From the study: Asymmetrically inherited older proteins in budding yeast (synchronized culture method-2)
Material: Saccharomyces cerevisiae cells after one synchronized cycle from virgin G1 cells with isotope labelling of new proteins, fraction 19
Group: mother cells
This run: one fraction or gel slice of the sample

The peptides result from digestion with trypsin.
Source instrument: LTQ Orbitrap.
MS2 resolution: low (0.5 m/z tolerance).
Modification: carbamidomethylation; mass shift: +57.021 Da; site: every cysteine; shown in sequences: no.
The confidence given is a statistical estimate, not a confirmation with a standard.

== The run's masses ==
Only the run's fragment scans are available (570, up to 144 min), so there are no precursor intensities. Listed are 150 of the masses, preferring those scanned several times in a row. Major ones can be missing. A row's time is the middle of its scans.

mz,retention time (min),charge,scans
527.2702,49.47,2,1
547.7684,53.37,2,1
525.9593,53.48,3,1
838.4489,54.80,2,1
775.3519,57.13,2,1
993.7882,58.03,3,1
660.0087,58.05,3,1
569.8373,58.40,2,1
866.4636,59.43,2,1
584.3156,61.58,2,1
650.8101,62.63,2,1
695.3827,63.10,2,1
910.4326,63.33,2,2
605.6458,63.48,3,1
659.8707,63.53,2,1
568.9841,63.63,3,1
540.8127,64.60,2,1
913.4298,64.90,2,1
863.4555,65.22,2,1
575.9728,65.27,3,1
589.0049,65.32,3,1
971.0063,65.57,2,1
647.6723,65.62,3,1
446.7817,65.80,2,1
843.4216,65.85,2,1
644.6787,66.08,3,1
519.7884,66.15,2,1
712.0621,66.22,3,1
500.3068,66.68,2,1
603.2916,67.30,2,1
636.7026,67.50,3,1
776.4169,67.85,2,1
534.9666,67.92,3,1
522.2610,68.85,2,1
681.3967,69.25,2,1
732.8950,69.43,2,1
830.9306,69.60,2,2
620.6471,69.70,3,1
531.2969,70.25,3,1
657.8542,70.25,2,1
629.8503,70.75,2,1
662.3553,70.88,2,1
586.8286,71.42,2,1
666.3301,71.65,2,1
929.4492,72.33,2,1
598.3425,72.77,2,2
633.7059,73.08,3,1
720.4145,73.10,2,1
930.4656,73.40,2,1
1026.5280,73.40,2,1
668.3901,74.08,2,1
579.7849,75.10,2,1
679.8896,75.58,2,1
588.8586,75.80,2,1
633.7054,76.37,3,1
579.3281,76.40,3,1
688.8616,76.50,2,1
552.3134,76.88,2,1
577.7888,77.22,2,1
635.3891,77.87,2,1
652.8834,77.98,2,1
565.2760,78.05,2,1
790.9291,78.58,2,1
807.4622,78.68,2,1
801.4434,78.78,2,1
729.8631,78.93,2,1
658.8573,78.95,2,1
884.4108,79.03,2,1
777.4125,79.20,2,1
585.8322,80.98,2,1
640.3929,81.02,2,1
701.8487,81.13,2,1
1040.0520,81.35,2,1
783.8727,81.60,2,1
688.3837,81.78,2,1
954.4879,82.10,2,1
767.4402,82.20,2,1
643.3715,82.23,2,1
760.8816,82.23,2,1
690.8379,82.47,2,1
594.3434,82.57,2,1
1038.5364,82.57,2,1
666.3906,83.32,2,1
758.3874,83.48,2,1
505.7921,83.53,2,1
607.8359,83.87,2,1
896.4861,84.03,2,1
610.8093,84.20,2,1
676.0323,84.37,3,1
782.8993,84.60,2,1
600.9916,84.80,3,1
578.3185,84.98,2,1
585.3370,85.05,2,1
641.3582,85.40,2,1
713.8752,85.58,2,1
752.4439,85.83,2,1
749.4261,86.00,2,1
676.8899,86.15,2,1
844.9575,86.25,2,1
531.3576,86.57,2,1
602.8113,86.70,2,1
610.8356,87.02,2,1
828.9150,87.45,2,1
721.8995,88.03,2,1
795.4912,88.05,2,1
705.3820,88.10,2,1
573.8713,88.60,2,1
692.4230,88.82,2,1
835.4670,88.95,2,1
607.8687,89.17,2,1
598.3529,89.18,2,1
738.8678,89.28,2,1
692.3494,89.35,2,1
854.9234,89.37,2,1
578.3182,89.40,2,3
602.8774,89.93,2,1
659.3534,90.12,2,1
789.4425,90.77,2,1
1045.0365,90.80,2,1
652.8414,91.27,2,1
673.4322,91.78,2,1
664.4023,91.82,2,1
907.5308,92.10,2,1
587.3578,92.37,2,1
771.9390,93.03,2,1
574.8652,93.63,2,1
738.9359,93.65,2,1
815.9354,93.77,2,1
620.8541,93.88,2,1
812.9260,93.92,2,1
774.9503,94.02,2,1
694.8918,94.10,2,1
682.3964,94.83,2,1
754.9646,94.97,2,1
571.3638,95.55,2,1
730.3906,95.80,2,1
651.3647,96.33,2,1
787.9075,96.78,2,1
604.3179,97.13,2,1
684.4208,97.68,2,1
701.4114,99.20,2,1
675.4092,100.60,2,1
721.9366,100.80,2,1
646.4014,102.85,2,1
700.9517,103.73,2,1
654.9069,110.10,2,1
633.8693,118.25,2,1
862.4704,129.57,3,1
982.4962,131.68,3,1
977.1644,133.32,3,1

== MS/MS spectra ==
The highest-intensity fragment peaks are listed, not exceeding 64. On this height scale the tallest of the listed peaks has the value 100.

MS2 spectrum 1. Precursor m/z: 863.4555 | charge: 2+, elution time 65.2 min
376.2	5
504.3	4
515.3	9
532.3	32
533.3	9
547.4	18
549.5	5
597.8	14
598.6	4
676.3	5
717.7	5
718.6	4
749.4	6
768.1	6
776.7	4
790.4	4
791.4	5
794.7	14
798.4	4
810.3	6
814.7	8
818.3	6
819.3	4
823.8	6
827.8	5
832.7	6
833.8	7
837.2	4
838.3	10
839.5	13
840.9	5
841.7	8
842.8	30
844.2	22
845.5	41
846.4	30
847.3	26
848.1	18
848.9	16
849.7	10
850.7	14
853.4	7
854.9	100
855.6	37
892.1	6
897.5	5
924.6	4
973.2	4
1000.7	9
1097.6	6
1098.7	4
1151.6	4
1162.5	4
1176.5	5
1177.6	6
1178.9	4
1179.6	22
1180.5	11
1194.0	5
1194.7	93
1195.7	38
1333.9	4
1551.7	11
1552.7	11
Putative IDs:
1. NNFRPPPQVESSVVR - 99%
From: Dimethyladenosine transferase (DIM1, P41819)
Annotation:
| m/z | ion |
|---|---|
| 376.2 | b3 |
| 504.3 | a4 |
| 515.3 | b4-NH3 |
| 532.3 | b4 |
| 533.3 | b4 13C |
| 547.4 | y5 |
| 549.5 | y10++ |
| 597.8 | y11++ |
| 676.3 | y6 |
| 749.4 | y13++ |
| 854.9 | parent-H2O++ |
| 1000.7 | y9 |
| 1097.6 | y10 |
| 1098.7 | y10 13C |
| 1162.5 | b10-NH3 |
| 1177.6 | y11-NH3 |
| 1179.6 | b10 |
| 1180.5 | b10 13C |
| 1194.7 | y11 |
| 1195.7 | y11 13C |
| 1333.9 | y12-NH3 |
| 1551.7 | b14 |
| 1552.7 | b14 13C |

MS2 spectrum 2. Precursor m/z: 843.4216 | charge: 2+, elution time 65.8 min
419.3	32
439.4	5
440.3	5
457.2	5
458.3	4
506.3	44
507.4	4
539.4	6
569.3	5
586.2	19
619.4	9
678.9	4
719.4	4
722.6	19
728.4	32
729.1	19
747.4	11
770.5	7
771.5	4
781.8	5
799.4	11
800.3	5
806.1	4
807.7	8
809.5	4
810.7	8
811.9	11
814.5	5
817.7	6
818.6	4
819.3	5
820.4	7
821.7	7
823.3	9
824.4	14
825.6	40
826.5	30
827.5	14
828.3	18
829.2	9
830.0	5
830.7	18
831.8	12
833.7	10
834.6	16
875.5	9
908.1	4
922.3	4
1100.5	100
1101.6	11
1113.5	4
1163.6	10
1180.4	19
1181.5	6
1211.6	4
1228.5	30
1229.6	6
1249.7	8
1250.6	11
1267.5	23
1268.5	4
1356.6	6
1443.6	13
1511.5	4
Putative IDs:
1. NQSQQPQQQLSPFR - 99%
From: Protein SSD1 (SSD1, P24276)
Annotation:
| m/z | ion |
|---|---|
| 419.3 | y3 |
| 440.3 | b4-H2O |
| 506.3 | y4 |
| 507.4 | y4 13C |
| 569.3 | b5-NH3 |
| 586.2 | b5 |
| 619.4 | y5 |
| 678.9 | y11++ |
| 722.6 | y12++ |
| 747.4 | y6 |
| 834.6 | parent-H2O++ |
| 875.5 | y7 |
| 922.3 | b8-NH3 |
| 1100.5 | y9 |
| 1101.6 | y9 13C |
| 1163.6 | b10-NH3 |
| 1180.4 | b10 |
| 1181.5 | b10 13C |
| 1211.6 | y10-NH3 |
| 1228.5 | y10 |
| 1229.6 | y10 13C |
| 1249.7 | b11-H2O |
| 1250.6 | b11-NH3 |
| 1267.5 | b11 |
| 1268.5 | b11 13C |
| 1356.6 | y11 |
| 1443.6 | y12 |
| 1511.5 | b13 |

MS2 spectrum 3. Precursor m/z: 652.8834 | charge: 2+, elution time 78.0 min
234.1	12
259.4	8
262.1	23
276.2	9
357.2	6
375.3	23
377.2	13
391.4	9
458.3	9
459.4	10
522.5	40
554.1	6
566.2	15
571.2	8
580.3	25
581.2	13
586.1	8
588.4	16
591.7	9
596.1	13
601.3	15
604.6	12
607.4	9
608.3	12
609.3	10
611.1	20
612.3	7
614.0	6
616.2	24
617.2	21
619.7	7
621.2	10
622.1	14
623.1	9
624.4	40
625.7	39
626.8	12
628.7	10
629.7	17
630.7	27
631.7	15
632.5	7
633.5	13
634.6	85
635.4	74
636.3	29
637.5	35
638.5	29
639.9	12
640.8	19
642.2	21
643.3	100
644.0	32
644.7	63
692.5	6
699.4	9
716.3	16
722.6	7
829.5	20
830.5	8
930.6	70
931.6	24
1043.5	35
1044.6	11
Putative IDs:
1. NFITIQEALKK - 99%
From: Cysteine--tRNA ligase (YNL247W, P53852)
Annotation:
| m/z | ion |
|---|---|
| 234.1 | a2 |
| 262.1 | b2 |
| 357.2 | b3-H2O |
| 375.3 | b3 |
| 458.3 | b4-H2O |
| 459.4 | y4 |
| 522.5 | y9++ |
| 588.4 | y5 |
| 596.1 | y10++ |
| 644.0 | parent-H2O++ |
| 699.4 | b6-H2O or y6-NH3 |
| 716.3 | y6 |
| 829.5 | y7 |
| 830.5 | y7 13C |
| 930.6 | y8 |
| 931.6 | y8 13C |
| 1043.5 | y9 |
| 1044.6 | y9 13C |

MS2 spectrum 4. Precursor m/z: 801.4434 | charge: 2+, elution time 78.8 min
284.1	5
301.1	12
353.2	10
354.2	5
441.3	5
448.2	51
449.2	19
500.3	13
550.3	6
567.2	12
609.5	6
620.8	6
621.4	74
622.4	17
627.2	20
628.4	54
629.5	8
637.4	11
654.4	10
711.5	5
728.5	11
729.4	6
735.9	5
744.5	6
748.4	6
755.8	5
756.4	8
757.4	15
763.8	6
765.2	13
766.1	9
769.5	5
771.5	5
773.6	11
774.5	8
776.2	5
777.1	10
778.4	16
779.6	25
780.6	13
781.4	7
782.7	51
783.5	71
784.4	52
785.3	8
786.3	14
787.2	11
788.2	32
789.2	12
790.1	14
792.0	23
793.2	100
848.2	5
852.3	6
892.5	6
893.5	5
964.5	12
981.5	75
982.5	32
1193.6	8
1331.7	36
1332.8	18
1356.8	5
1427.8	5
Putative IDs:
1. NRPTLQVGDLVYAR - 99%
From: Exosome complex component RRP40 (RRP40, Q08285)
Annotation:
| m/z | ion |
|---|---|
| 441.3 | a4 |
| 567.2 | y10++ |
| 621.4 | y5 |
| 622.4 | y5 13C |
| 744.5 | y13++ |
| 892.5 | y8 |
| 964.5 | b9-NH3 |
| 981.5 | b9 |
| 982.5 | b9 13C |
| 1193.6 | b11 |
| 1331.7 | y12 |
| 1332.8 | y12 13C |
| 1356.8 | b12 |
| 1427.8 | b13 |

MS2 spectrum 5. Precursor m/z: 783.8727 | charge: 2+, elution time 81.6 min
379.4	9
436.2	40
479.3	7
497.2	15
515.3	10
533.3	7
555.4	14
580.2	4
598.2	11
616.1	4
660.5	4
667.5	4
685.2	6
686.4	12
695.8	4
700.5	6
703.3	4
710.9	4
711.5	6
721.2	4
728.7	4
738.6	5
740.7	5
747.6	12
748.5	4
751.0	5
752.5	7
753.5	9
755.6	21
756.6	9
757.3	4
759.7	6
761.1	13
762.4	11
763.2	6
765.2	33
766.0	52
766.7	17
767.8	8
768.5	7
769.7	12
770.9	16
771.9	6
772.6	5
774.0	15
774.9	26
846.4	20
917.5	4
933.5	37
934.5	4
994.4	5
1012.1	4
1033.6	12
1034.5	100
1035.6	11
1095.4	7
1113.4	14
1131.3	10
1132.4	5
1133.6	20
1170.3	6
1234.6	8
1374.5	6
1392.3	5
Putative IDs:
1. TGSSTVTSCMLGGFR(+6.02) - 99%
From: GTP cyclohydrolase 1 (FOL2, P51601)
Annotation:
| m/z | ion |
|---|---|
| 515.3 | b6-H2O |
| 533.3 | b6 |
| 555.4 | y5 |
| 686.4 | y6 |
| 703.3 | b8-H2O |
| 721.2 | b8 |
| 774.9 | parent-H2O++ |
| 846.4 | y7 |
| 933.5 | y8 |
| 934.5 | y8 13C |
| 994.4 | b10-H2O |
| 1034.5 | y9 |
| 1035.6 | y9 13C |
| 1133.6 | y10 |
| 1234.6 | y11 |

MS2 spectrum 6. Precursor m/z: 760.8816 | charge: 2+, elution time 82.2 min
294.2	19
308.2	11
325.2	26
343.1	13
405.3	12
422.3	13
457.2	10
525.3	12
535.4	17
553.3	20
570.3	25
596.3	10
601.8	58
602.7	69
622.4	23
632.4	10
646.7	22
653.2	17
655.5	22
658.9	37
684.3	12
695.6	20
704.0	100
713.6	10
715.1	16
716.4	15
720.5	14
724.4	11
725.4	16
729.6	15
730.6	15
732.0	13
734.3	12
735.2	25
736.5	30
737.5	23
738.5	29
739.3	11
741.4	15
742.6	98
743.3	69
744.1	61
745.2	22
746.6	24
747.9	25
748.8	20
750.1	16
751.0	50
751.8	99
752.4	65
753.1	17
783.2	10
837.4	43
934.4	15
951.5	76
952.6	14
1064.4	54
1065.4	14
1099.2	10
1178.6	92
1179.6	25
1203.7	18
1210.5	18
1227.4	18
Putative IDs:
1. NPMNLNTNSLQFK - 99%
From: ATP-dependent RNA helicase DBP6 (DBP6, P53734)
Annotation:
| m/z | ion |
|---|---|
| 294.2 | y2 |
| 325.2 | b3-H2O |
| 343.1 | b3 |
| 422.3 | y3 |
| 457.2 | b4 |
| 535.4 | y4 |
| 553.3 | b5-NH3 |
| 570.3 | b5 |
| 622.4 | y5 |
| 655.5 | y11++ |
| 684.3 | b6 |
| 704.0 | y12++ |
| 736.5 | y6 |
| 751.8 | parent-H2O++ |
| 837.4 | y7 |
| 951.5 | y8 |
| 952.6 | y8 13C |
| 1064.4 | y9 |
| 1065.4 | y9 13C |
| 1178.6 | y10 |
| 1179.6 | y10 13C |

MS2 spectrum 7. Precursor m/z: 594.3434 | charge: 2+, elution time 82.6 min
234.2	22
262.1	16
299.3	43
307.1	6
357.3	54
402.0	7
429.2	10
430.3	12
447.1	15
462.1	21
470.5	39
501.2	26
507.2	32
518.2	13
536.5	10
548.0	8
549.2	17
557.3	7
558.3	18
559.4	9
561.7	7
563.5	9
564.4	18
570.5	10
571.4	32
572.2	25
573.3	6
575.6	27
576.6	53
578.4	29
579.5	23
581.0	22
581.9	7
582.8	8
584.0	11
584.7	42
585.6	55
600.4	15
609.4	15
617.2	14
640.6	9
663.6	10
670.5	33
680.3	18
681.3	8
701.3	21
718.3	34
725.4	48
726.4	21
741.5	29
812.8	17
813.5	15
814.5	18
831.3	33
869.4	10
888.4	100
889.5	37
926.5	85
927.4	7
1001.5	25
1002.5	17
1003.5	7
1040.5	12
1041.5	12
Putative IDs:
1. NFGGAAVTIPLK - 99%
From: Pentafunctional AROM polypeptide (ARO1, P08566)
Annotation:
| m/z | ion |
|---|---|
| 234.2 | a2 |
| 262.1 | b2 |
| 357.3 | y3 |
| 429.2 | b5-H2O |
| 447.1 | b5 |
| 470.5 | y4 |
| 501.2 | b6-NH3 |
| 518.2 | b6 |
| 571.4 | y5 |
| 585.6 | parent-H2O++ |
| 617.2 | b7 |
| 670.5 | y6 |
| 701.3 | b8-NH3 |
| 718.3 | b8 |
| 741.5 | y7 |
| 813.5 | b9-H2O |
| 814.5 | b9-NH3 |
| 831.3 | b9 |
| 869.4 | y9 |
| 926.5 | y10 |
| 927.4 | y10 13C |

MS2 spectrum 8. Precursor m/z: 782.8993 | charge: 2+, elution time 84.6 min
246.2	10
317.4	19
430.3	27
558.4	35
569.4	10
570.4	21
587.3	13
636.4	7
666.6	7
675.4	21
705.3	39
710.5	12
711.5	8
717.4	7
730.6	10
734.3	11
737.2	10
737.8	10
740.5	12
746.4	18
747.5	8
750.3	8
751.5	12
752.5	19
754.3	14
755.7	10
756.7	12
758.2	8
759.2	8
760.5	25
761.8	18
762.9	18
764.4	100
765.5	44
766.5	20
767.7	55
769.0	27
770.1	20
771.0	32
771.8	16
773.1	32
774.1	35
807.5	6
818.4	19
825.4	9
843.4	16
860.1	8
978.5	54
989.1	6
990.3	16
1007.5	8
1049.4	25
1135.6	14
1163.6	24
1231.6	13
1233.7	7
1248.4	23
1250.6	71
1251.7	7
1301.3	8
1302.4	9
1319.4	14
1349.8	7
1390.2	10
Putative IDs:
1. NTVSNACLFQIAAR - 99%
From: Mannan endo-1,6-alpha-mannosidase DFG5 (DFG5, Q05031)
Annotation:
| m/z | ion |
|---|---|
| 246.2 | y2 |
| 317.4 | y3 |
| 430.3 | y4 |
| 558.4 | y5 |
| 569.4 | b6-H2O |
| 587.3 | b6 |
| 675.4 | y12++ |
| 705.3 | y6 |
| 774.1 | parent-H2O++ |
| 818.4 | y7 |
| 843.4 | b8-NH3 |
| 978.5 | y8 |
| 990.3 | b9-NH3 |
| 1007.5 | b9 |
| 1049.4 | y9 |
| 1135.6 | b10 |
| 1163.6 | y10 |
| 1231.6 | b11-NH3 |
| 1233.7 | y11-NH3 |
| 1248.4 | b11 |
| 1250.6 | y11 |
| 1251.7 | y11 13C |
| 1301.3 | b12-H2O |
| 1349.8 | y12 |

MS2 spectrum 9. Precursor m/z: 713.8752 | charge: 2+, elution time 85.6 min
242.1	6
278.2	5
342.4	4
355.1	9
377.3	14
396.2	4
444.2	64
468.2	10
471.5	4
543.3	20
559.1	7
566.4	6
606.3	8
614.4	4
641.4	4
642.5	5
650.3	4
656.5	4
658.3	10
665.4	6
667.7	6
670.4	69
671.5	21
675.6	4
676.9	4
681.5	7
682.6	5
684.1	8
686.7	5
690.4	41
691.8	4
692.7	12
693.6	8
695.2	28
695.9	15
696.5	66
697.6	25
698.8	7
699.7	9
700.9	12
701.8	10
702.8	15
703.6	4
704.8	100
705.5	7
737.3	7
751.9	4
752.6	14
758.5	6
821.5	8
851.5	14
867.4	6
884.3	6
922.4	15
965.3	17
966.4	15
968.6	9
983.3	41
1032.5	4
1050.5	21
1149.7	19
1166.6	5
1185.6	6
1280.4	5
Putative IDs:
1. NYVQTMFVPVTK - 99%
From: ERAD-associated E3 ubiquitin-protein ligase DOA10 (SSM4, P40318)
Annotation:
| m/z | ion |
|---|---|
| 278.2 | b2 |
| 377.3 | b3 |
| 444.2 | y4 |
| 543.3 | y5 |
| 606.3 | b5 |
| 690.4 | y6 |
| 704.8 | parent-H2O++ |
| 737.3 | b6 |
| 821.5 | y7 |
| 867.4 | b7-NH3 |
| 884.3 | b7 |
| 922.4 | y8 |
| 983.3 | b8 |
| 1032.5 | y9-H2O |
| 1050.5 | y9 |
| 1149.7 | y10 |

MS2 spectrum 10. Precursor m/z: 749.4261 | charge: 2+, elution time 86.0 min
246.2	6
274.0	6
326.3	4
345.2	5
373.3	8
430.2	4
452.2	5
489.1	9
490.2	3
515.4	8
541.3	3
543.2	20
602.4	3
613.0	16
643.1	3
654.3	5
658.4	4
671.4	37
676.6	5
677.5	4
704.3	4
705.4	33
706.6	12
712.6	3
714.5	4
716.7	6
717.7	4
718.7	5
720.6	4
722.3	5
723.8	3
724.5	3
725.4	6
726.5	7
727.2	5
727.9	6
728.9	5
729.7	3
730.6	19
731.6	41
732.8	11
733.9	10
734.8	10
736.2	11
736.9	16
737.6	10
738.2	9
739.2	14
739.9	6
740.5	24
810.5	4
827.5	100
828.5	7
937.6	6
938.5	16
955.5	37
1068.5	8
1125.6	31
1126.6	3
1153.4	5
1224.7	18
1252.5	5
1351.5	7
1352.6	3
Putative IDs:
1. CIVGLQPNGTIVVK - 99%
From: Alpha N-terminal protein methyltransferase 1 (TAE1, P38340)
Annotation:
| m/z | ion |
|---|---|
| 274.0 | b2 |
| 373.3 | b3 |
| 430.2 | b4 |
| 515.4 | a5 |
| 541.3 | y5-H2O |
| 543.2 | b5 |
| 613.0 | y12++ |
| 654.3 | b6-NH3 |
| 671.4 | b6 |
| 730.6 | y7 |
| 740.5 | parent-H2O++ |
| 810.5 | y8-NH3 |
| 827.5 | y8 |
| 828.5 | y8 13C |
| 937.6 | y9-H2O |
| 938.5 | y9-NH3 |
| 955.5 | y9 |
| 1068.5 | y10 |
| 1125.6 | y11 |
| 1126.6 | y11 13C |
| 1153.4 | b11 |
| 1224.7 | y12 |
| 1252.5 | b12 |

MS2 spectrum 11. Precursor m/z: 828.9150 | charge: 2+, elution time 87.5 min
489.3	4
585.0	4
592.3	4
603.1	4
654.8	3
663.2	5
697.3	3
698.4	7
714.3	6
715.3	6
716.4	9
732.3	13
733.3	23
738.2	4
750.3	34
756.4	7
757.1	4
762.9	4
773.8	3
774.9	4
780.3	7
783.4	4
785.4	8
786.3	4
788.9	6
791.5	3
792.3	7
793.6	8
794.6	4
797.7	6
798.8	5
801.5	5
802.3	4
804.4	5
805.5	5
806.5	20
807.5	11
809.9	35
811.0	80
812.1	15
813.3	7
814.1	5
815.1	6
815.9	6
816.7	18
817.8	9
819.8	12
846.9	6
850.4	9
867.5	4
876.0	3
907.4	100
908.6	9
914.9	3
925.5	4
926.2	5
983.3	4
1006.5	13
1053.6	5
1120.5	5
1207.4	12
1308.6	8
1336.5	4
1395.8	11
Putative IDs:
1. NFSTSNVPFASIASSK - 99%
From: Enhancer of polycomb-like protein 1 (EPL1, P43572)
Annotation:
| m/z | ion |
|---|---|
| 592.3 | y6 |
| 654.8 | y13++ |
| 663.2 | y7 |
| 698.4 | y14++ |
| 732.3 | b7-H2O |
| 733.3 | b7-NH3 |
| 750.3 | b7 |
| 792.3 | y8-H2O |
| 819.8 | parent-H2O++ |
| 907.4 | y9 |
| 908.6 | y9 13C |
| 1006.5 | y10 |
| 1120.5 | y11 |
| 1395.8 | y14 |

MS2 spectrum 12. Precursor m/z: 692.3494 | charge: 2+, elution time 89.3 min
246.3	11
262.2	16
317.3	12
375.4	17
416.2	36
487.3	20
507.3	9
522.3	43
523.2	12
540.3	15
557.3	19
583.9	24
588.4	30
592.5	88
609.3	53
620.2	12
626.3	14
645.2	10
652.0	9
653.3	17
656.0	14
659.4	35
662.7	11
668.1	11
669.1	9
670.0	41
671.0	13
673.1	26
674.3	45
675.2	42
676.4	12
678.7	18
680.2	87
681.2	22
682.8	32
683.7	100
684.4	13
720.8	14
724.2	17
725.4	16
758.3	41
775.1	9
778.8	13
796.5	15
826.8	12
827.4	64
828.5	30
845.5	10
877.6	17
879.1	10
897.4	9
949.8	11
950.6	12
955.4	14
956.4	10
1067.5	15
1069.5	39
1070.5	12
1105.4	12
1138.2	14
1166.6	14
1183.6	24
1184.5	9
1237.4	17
Putative IDs:
1. SLNNQFASFIDK - 99%
From: Keratin, type II cytoskeletal 1 (KRT1, P04264, Homo sapiens) (or a close relative), a common contaminant
Annotation:
| m/z | ion |
|---|---|
| 262.2 | y2 |
| 375.4 | y3 |
| 522.3 | y4 |
| 523.2 | y4 13C |
| 540.3 | b5-NH3 |
| 557.3 | b5 |
| 592.5 | y10++ |
| 609.3 | y5 |
| 680.2 | y6 |
| 681.2 | y6 13C |
| 683.7 | parent-H2O++ |
| 758.3 | b7-NH3 |
| 827.4 | y7 |
| 828.5 | y7 13C |
| 955.4 | y8 |
| 956.4 | y8 13C |
| 1069.5 | y9 |
| 1070.5 | y9 13C |
| 1166.6 | y10-NH3 |
| 1183.6 | y10 |
| 1184.5 | y10 13C |

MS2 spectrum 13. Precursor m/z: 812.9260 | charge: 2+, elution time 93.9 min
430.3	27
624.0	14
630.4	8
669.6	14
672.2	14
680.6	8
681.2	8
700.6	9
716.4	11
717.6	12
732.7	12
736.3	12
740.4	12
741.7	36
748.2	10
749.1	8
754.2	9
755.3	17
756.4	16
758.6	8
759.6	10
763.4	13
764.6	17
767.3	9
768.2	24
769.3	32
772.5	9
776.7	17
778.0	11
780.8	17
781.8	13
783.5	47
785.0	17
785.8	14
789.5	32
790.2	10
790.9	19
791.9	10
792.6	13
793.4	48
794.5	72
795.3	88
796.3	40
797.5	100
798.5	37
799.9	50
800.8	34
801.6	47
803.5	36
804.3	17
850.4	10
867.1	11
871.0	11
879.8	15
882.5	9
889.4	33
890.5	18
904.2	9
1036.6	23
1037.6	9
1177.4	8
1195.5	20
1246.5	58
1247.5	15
Putative IDs:
1. YTNPLFMQSISPVK - 99%
From: SRP-independent targeting protein 3 (PHO88, P38264)
Annotation:
| m/z | ion |
|---|---|
| 430.3 | y4 |
| 624.0 | y11++ |
| 630.4 | y6 |
| 681.2 | y12++ |
| 736.3 | b6 |
| 803.5 | parent-H2O++ |
| 850.4 | b7-NH3 |
| 889.4 | y8 |
| 890.5 | y8 13C |
| 1036.6 | y9 |
| 1037.6 | y9 13C |
| 1177.4 | b10-H2O |
| 1195.5 | b10 |
| 1246.5 | y11 |
| 1247.5 | y11 13C |

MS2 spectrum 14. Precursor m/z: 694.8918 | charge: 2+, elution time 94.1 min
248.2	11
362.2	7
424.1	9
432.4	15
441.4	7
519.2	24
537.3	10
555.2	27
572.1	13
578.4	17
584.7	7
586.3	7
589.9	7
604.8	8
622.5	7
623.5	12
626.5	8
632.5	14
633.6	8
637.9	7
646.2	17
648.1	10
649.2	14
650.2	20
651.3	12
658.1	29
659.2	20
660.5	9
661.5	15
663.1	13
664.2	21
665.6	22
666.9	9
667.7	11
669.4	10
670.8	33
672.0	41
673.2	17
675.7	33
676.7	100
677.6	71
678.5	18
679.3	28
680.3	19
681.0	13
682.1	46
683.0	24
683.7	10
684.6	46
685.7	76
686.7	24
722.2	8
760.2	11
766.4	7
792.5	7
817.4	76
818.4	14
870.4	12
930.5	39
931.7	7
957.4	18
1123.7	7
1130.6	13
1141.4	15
Putative IDs:
1. NGSSLLGQISAITK - 99%
From: rRNA biogenesis protein RRP5 (RRP5, Q05022)
Annotation:
| m/z | ion |
|---|---|
| 248.2 | y2 |
| 432.4 | y4 |
| 441.4 | b5-H2O |
| 519.2 | y5 |
| 555.2 | b6-NH3 |
| 572.1 | b6 |
| 632.5 | y6 |
| 637.9 | y13++ |
| 685.7 | parent-H2O++ |
| 760.2 | y7 |
| 817.4 | y8 |
| 818.4 | y8 13C |
| 870.4 | b9 |
| 930.5 | y9 |
| 931.7 | y9 13C |
| 957.4 | b10 |
| 1123.7 | b12-H2O |
| 1130.6 | y11 |
| 1141.4 | b12 |

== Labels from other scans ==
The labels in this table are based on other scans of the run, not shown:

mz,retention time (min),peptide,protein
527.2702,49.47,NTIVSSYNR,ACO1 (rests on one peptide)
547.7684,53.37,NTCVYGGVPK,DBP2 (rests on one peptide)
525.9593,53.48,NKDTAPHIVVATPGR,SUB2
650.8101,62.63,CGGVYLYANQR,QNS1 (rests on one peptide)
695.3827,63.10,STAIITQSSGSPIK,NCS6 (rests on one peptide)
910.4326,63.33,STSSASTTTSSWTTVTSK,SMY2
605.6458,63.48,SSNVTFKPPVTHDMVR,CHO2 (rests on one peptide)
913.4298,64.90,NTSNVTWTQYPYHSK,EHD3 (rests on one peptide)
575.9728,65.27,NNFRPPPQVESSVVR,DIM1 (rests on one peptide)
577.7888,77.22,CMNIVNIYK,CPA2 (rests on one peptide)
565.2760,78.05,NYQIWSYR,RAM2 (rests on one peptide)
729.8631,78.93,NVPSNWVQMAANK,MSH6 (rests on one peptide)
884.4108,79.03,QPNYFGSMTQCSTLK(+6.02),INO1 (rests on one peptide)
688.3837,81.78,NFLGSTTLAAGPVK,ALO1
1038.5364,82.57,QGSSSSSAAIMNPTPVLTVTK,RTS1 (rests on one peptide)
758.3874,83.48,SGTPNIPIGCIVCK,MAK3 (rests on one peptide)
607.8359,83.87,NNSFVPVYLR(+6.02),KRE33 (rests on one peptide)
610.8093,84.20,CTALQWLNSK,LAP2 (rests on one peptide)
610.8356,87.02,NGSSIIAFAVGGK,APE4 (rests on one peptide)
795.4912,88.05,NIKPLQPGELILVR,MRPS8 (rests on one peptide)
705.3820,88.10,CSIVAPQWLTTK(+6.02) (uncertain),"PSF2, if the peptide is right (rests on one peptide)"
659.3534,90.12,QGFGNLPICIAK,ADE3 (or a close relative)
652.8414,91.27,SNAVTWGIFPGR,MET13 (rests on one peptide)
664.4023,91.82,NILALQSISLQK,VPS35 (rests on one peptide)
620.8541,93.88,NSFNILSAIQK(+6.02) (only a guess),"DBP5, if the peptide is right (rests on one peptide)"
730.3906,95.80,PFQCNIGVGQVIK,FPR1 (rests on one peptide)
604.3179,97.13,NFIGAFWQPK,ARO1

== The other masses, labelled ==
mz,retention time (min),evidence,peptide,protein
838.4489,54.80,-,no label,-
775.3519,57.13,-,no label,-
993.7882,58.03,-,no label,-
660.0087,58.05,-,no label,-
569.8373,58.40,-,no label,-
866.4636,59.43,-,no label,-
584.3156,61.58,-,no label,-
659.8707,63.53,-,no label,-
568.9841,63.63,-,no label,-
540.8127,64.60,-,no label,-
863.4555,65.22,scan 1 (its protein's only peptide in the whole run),NNFRPPPQVESSVVR,DIM1 (rests on one peptide)
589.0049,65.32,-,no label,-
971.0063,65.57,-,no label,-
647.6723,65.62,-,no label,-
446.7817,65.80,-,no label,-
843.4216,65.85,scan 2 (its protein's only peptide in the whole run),NQSQQPQQQLSPFR,SSD1 (rests on one peptide)
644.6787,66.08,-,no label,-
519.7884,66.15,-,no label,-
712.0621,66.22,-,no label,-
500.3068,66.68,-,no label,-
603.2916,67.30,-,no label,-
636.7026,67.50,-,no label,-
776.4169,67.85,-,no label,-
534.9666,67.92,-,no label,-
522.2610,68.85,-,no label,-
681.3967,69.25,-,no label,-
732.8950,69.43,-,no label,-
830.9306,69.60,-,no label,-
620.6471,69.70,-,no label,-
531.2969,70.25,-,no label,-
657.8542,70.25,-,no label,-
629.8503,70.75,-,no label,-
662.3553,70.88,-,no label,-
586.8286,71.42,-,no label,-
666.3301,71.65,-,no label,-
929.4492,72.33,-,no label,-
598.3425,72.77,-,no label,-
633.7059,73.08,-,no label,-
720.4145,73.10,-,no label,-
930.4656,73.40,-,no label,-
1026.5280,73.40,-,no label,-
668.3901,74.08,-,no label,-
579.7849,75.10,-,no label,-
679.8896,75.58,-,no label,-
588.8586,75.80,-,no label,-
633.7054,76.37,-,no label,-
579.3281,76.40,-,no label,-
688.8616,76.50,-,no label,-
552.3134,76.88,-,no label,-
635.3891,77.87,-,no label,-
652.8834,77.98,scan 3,NFITIQEALKK,YNL247W
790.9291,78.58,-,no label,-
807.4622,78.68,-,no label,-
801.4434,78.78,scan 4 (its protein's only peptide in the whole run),NRPTLQVGDLVYAR,RRP40 (rests on one peptide)
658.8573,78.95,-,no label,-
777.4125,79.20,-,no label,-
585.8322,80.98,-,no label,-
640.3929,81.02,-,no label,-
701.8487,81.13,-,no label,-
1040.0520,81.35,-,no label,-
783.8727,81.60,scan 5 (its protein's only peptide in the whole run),TGSSTVTSCMLGGFR(+6.02),FOL2 (rests on one peptide)
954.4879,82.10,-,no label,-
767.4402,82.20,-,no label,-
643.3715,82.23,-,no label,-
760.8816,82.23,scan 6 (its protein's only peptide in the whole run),NPMNLNTNSLQFK,DBP6 (rests on one peptide)
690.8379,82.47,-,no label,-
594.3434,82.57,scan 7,NFGGAAVTIPLK,ARO1
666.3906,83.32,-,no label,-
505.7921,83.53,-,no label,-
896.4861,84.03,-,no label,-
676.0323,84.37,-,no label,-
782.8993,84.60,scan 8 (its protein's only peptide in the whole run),NTVSNACLFQIAAR,DFG5 (rests on one peptide)
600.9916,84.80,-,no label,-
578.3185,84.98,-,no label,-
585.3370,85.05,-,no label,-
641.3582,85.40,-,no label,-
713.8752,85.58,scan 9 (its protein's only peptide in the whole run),NYVQTMFVPVTK,SSM4 (rests on one peptide)
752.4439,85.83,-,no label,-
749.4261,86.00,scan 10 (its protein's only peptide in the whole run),CIVGLQPNGTIVVK,TAE1 (rests on one peptide)
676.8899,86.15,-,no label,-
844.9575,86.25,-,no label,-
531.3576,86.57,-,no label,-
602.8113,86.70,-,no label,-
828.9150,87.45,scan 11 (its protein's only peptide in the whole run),NFSTSNVPFASIASSK,EPL1 (rests on one peptide)
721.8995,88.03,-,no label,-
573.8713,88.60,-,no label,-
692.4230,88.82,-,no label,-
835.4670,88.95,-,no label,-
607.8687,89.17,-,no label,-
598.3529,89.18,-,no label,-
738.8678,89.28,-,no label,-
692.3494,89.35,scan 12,SLNNQFASFIDK,"KRT1 of Homo sapiens (or a close relative), a contaminant"
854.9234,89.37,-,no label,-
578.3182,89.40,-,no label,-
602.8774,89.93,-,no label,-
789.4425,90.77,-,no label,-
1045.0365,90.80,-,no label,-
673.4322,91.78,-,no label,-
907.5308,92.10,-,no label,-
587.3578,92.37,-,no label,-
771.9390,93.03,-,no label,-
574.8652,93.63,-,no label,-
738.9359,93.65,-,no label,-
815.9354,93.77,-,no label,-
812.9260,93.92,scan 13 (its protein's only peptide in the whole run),YTNPLFMQSISPVK,PHO88 (rests on one peptide)
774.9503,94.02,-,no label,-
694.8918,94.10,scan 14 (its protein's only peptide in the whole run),NGSSLLGQISAITK,RRP5 (rests on one peptide)
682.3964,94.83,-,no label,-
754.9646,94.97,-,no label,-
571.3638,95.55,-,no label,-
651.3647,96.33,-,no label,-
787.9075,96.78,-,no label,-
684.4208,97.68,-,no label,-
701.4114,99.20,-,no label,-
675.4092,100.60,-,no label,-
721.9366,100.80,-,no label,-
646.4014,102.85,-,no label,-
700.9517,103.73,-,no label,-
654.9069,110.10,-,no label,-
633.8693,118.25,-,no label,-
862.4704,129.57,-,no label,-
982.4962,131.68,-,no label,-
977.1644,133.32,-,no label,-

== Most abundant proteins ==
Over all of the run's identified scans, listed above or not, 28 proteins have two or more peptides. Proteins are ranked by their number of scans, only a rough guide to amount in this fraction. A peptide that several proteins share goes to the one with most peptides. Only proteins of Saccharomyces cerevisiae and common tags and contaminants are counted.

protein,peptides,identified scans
"Pyruvate decarboxylase isozyme 1 (PDC1, P06169)",5,5
"Small ribosomal subunit protein uS17A (RPS11A, P0CX47)",3,4
"Nucleoporin NUP2 (NUP2, P32499)",3,4
"Glyceraldehyde-3-phosphate dehydrogenase 3 (TDH3, P00359) (or a close relative)",3,4
"Keratin, type II cytoskeletal 1 (KRT1, P04264, Homo sapiens), a common contaminant",3,3
"Protein SMY2 (SMY2, P32909)",2,3
"Pentafunctional AROM polypeptide (ARO1, P08566)",2,3
"ATP-dependent RNA helicase SUB2 (SUB2, Q07478)",2,3
"Exosome complex component RRP4 (RRP4, P38792)",2,3
"Cysteine--tRNA ligase (YNL247W, P53852)",2,3
"Phosphoglycerate mutase 1 (GPM1, P00950)",2,3
"Non-selective voltage-gated ion channel 1 (POR1, P04840)",2,3
"Fructose-bisphosphate aldolase (FBA1, P14540)",2,3
"Polyadenylate-binding protein, cytoplasmic and nuclear (PAB1, P04147)",2,3
"Fatty acid synthase subunit beta (FAS1, P07149)",2,3
"Phosphoglycerate kinase (PGK1, P00560)",2,3
"Nucleoside diphosphate kinase (YNK1, P36010)",2,2
"Large ribosomal subunit protein uL4A (RPL4A, P10664)",2,2
"Small ribosomal subunit protein uS2B (RPS0B, P46654) (or a close relative)",2,2
"E3 ubiquitin-protein ligase TOM1 (TOM1, Q03280)",2,2
"D-arabinono-1,4-lactone oxidase (ALO1, P54783)",2,2
"Pyruvate kinase 1 (CDC19, P00549)",2,2
"C-1-tetrahydrofolate synthase, cytoplasmic (ADE3, P07245)",2,2
"Eukaryotic translation initiation factor 3 subunit B (PRT1, P06103)",2,2
"Mitochondrial oxaloacetate transport protein (OAC1, P32332)",2,2
"26S proteasome regulatory subunit RPN2 (RPN2, P32565)",2,2
"Protein SCP160 (SCP160, P06105)",2,2
"SWI5-dependent HO expression protein 3 (SHE3, P38272)",2,2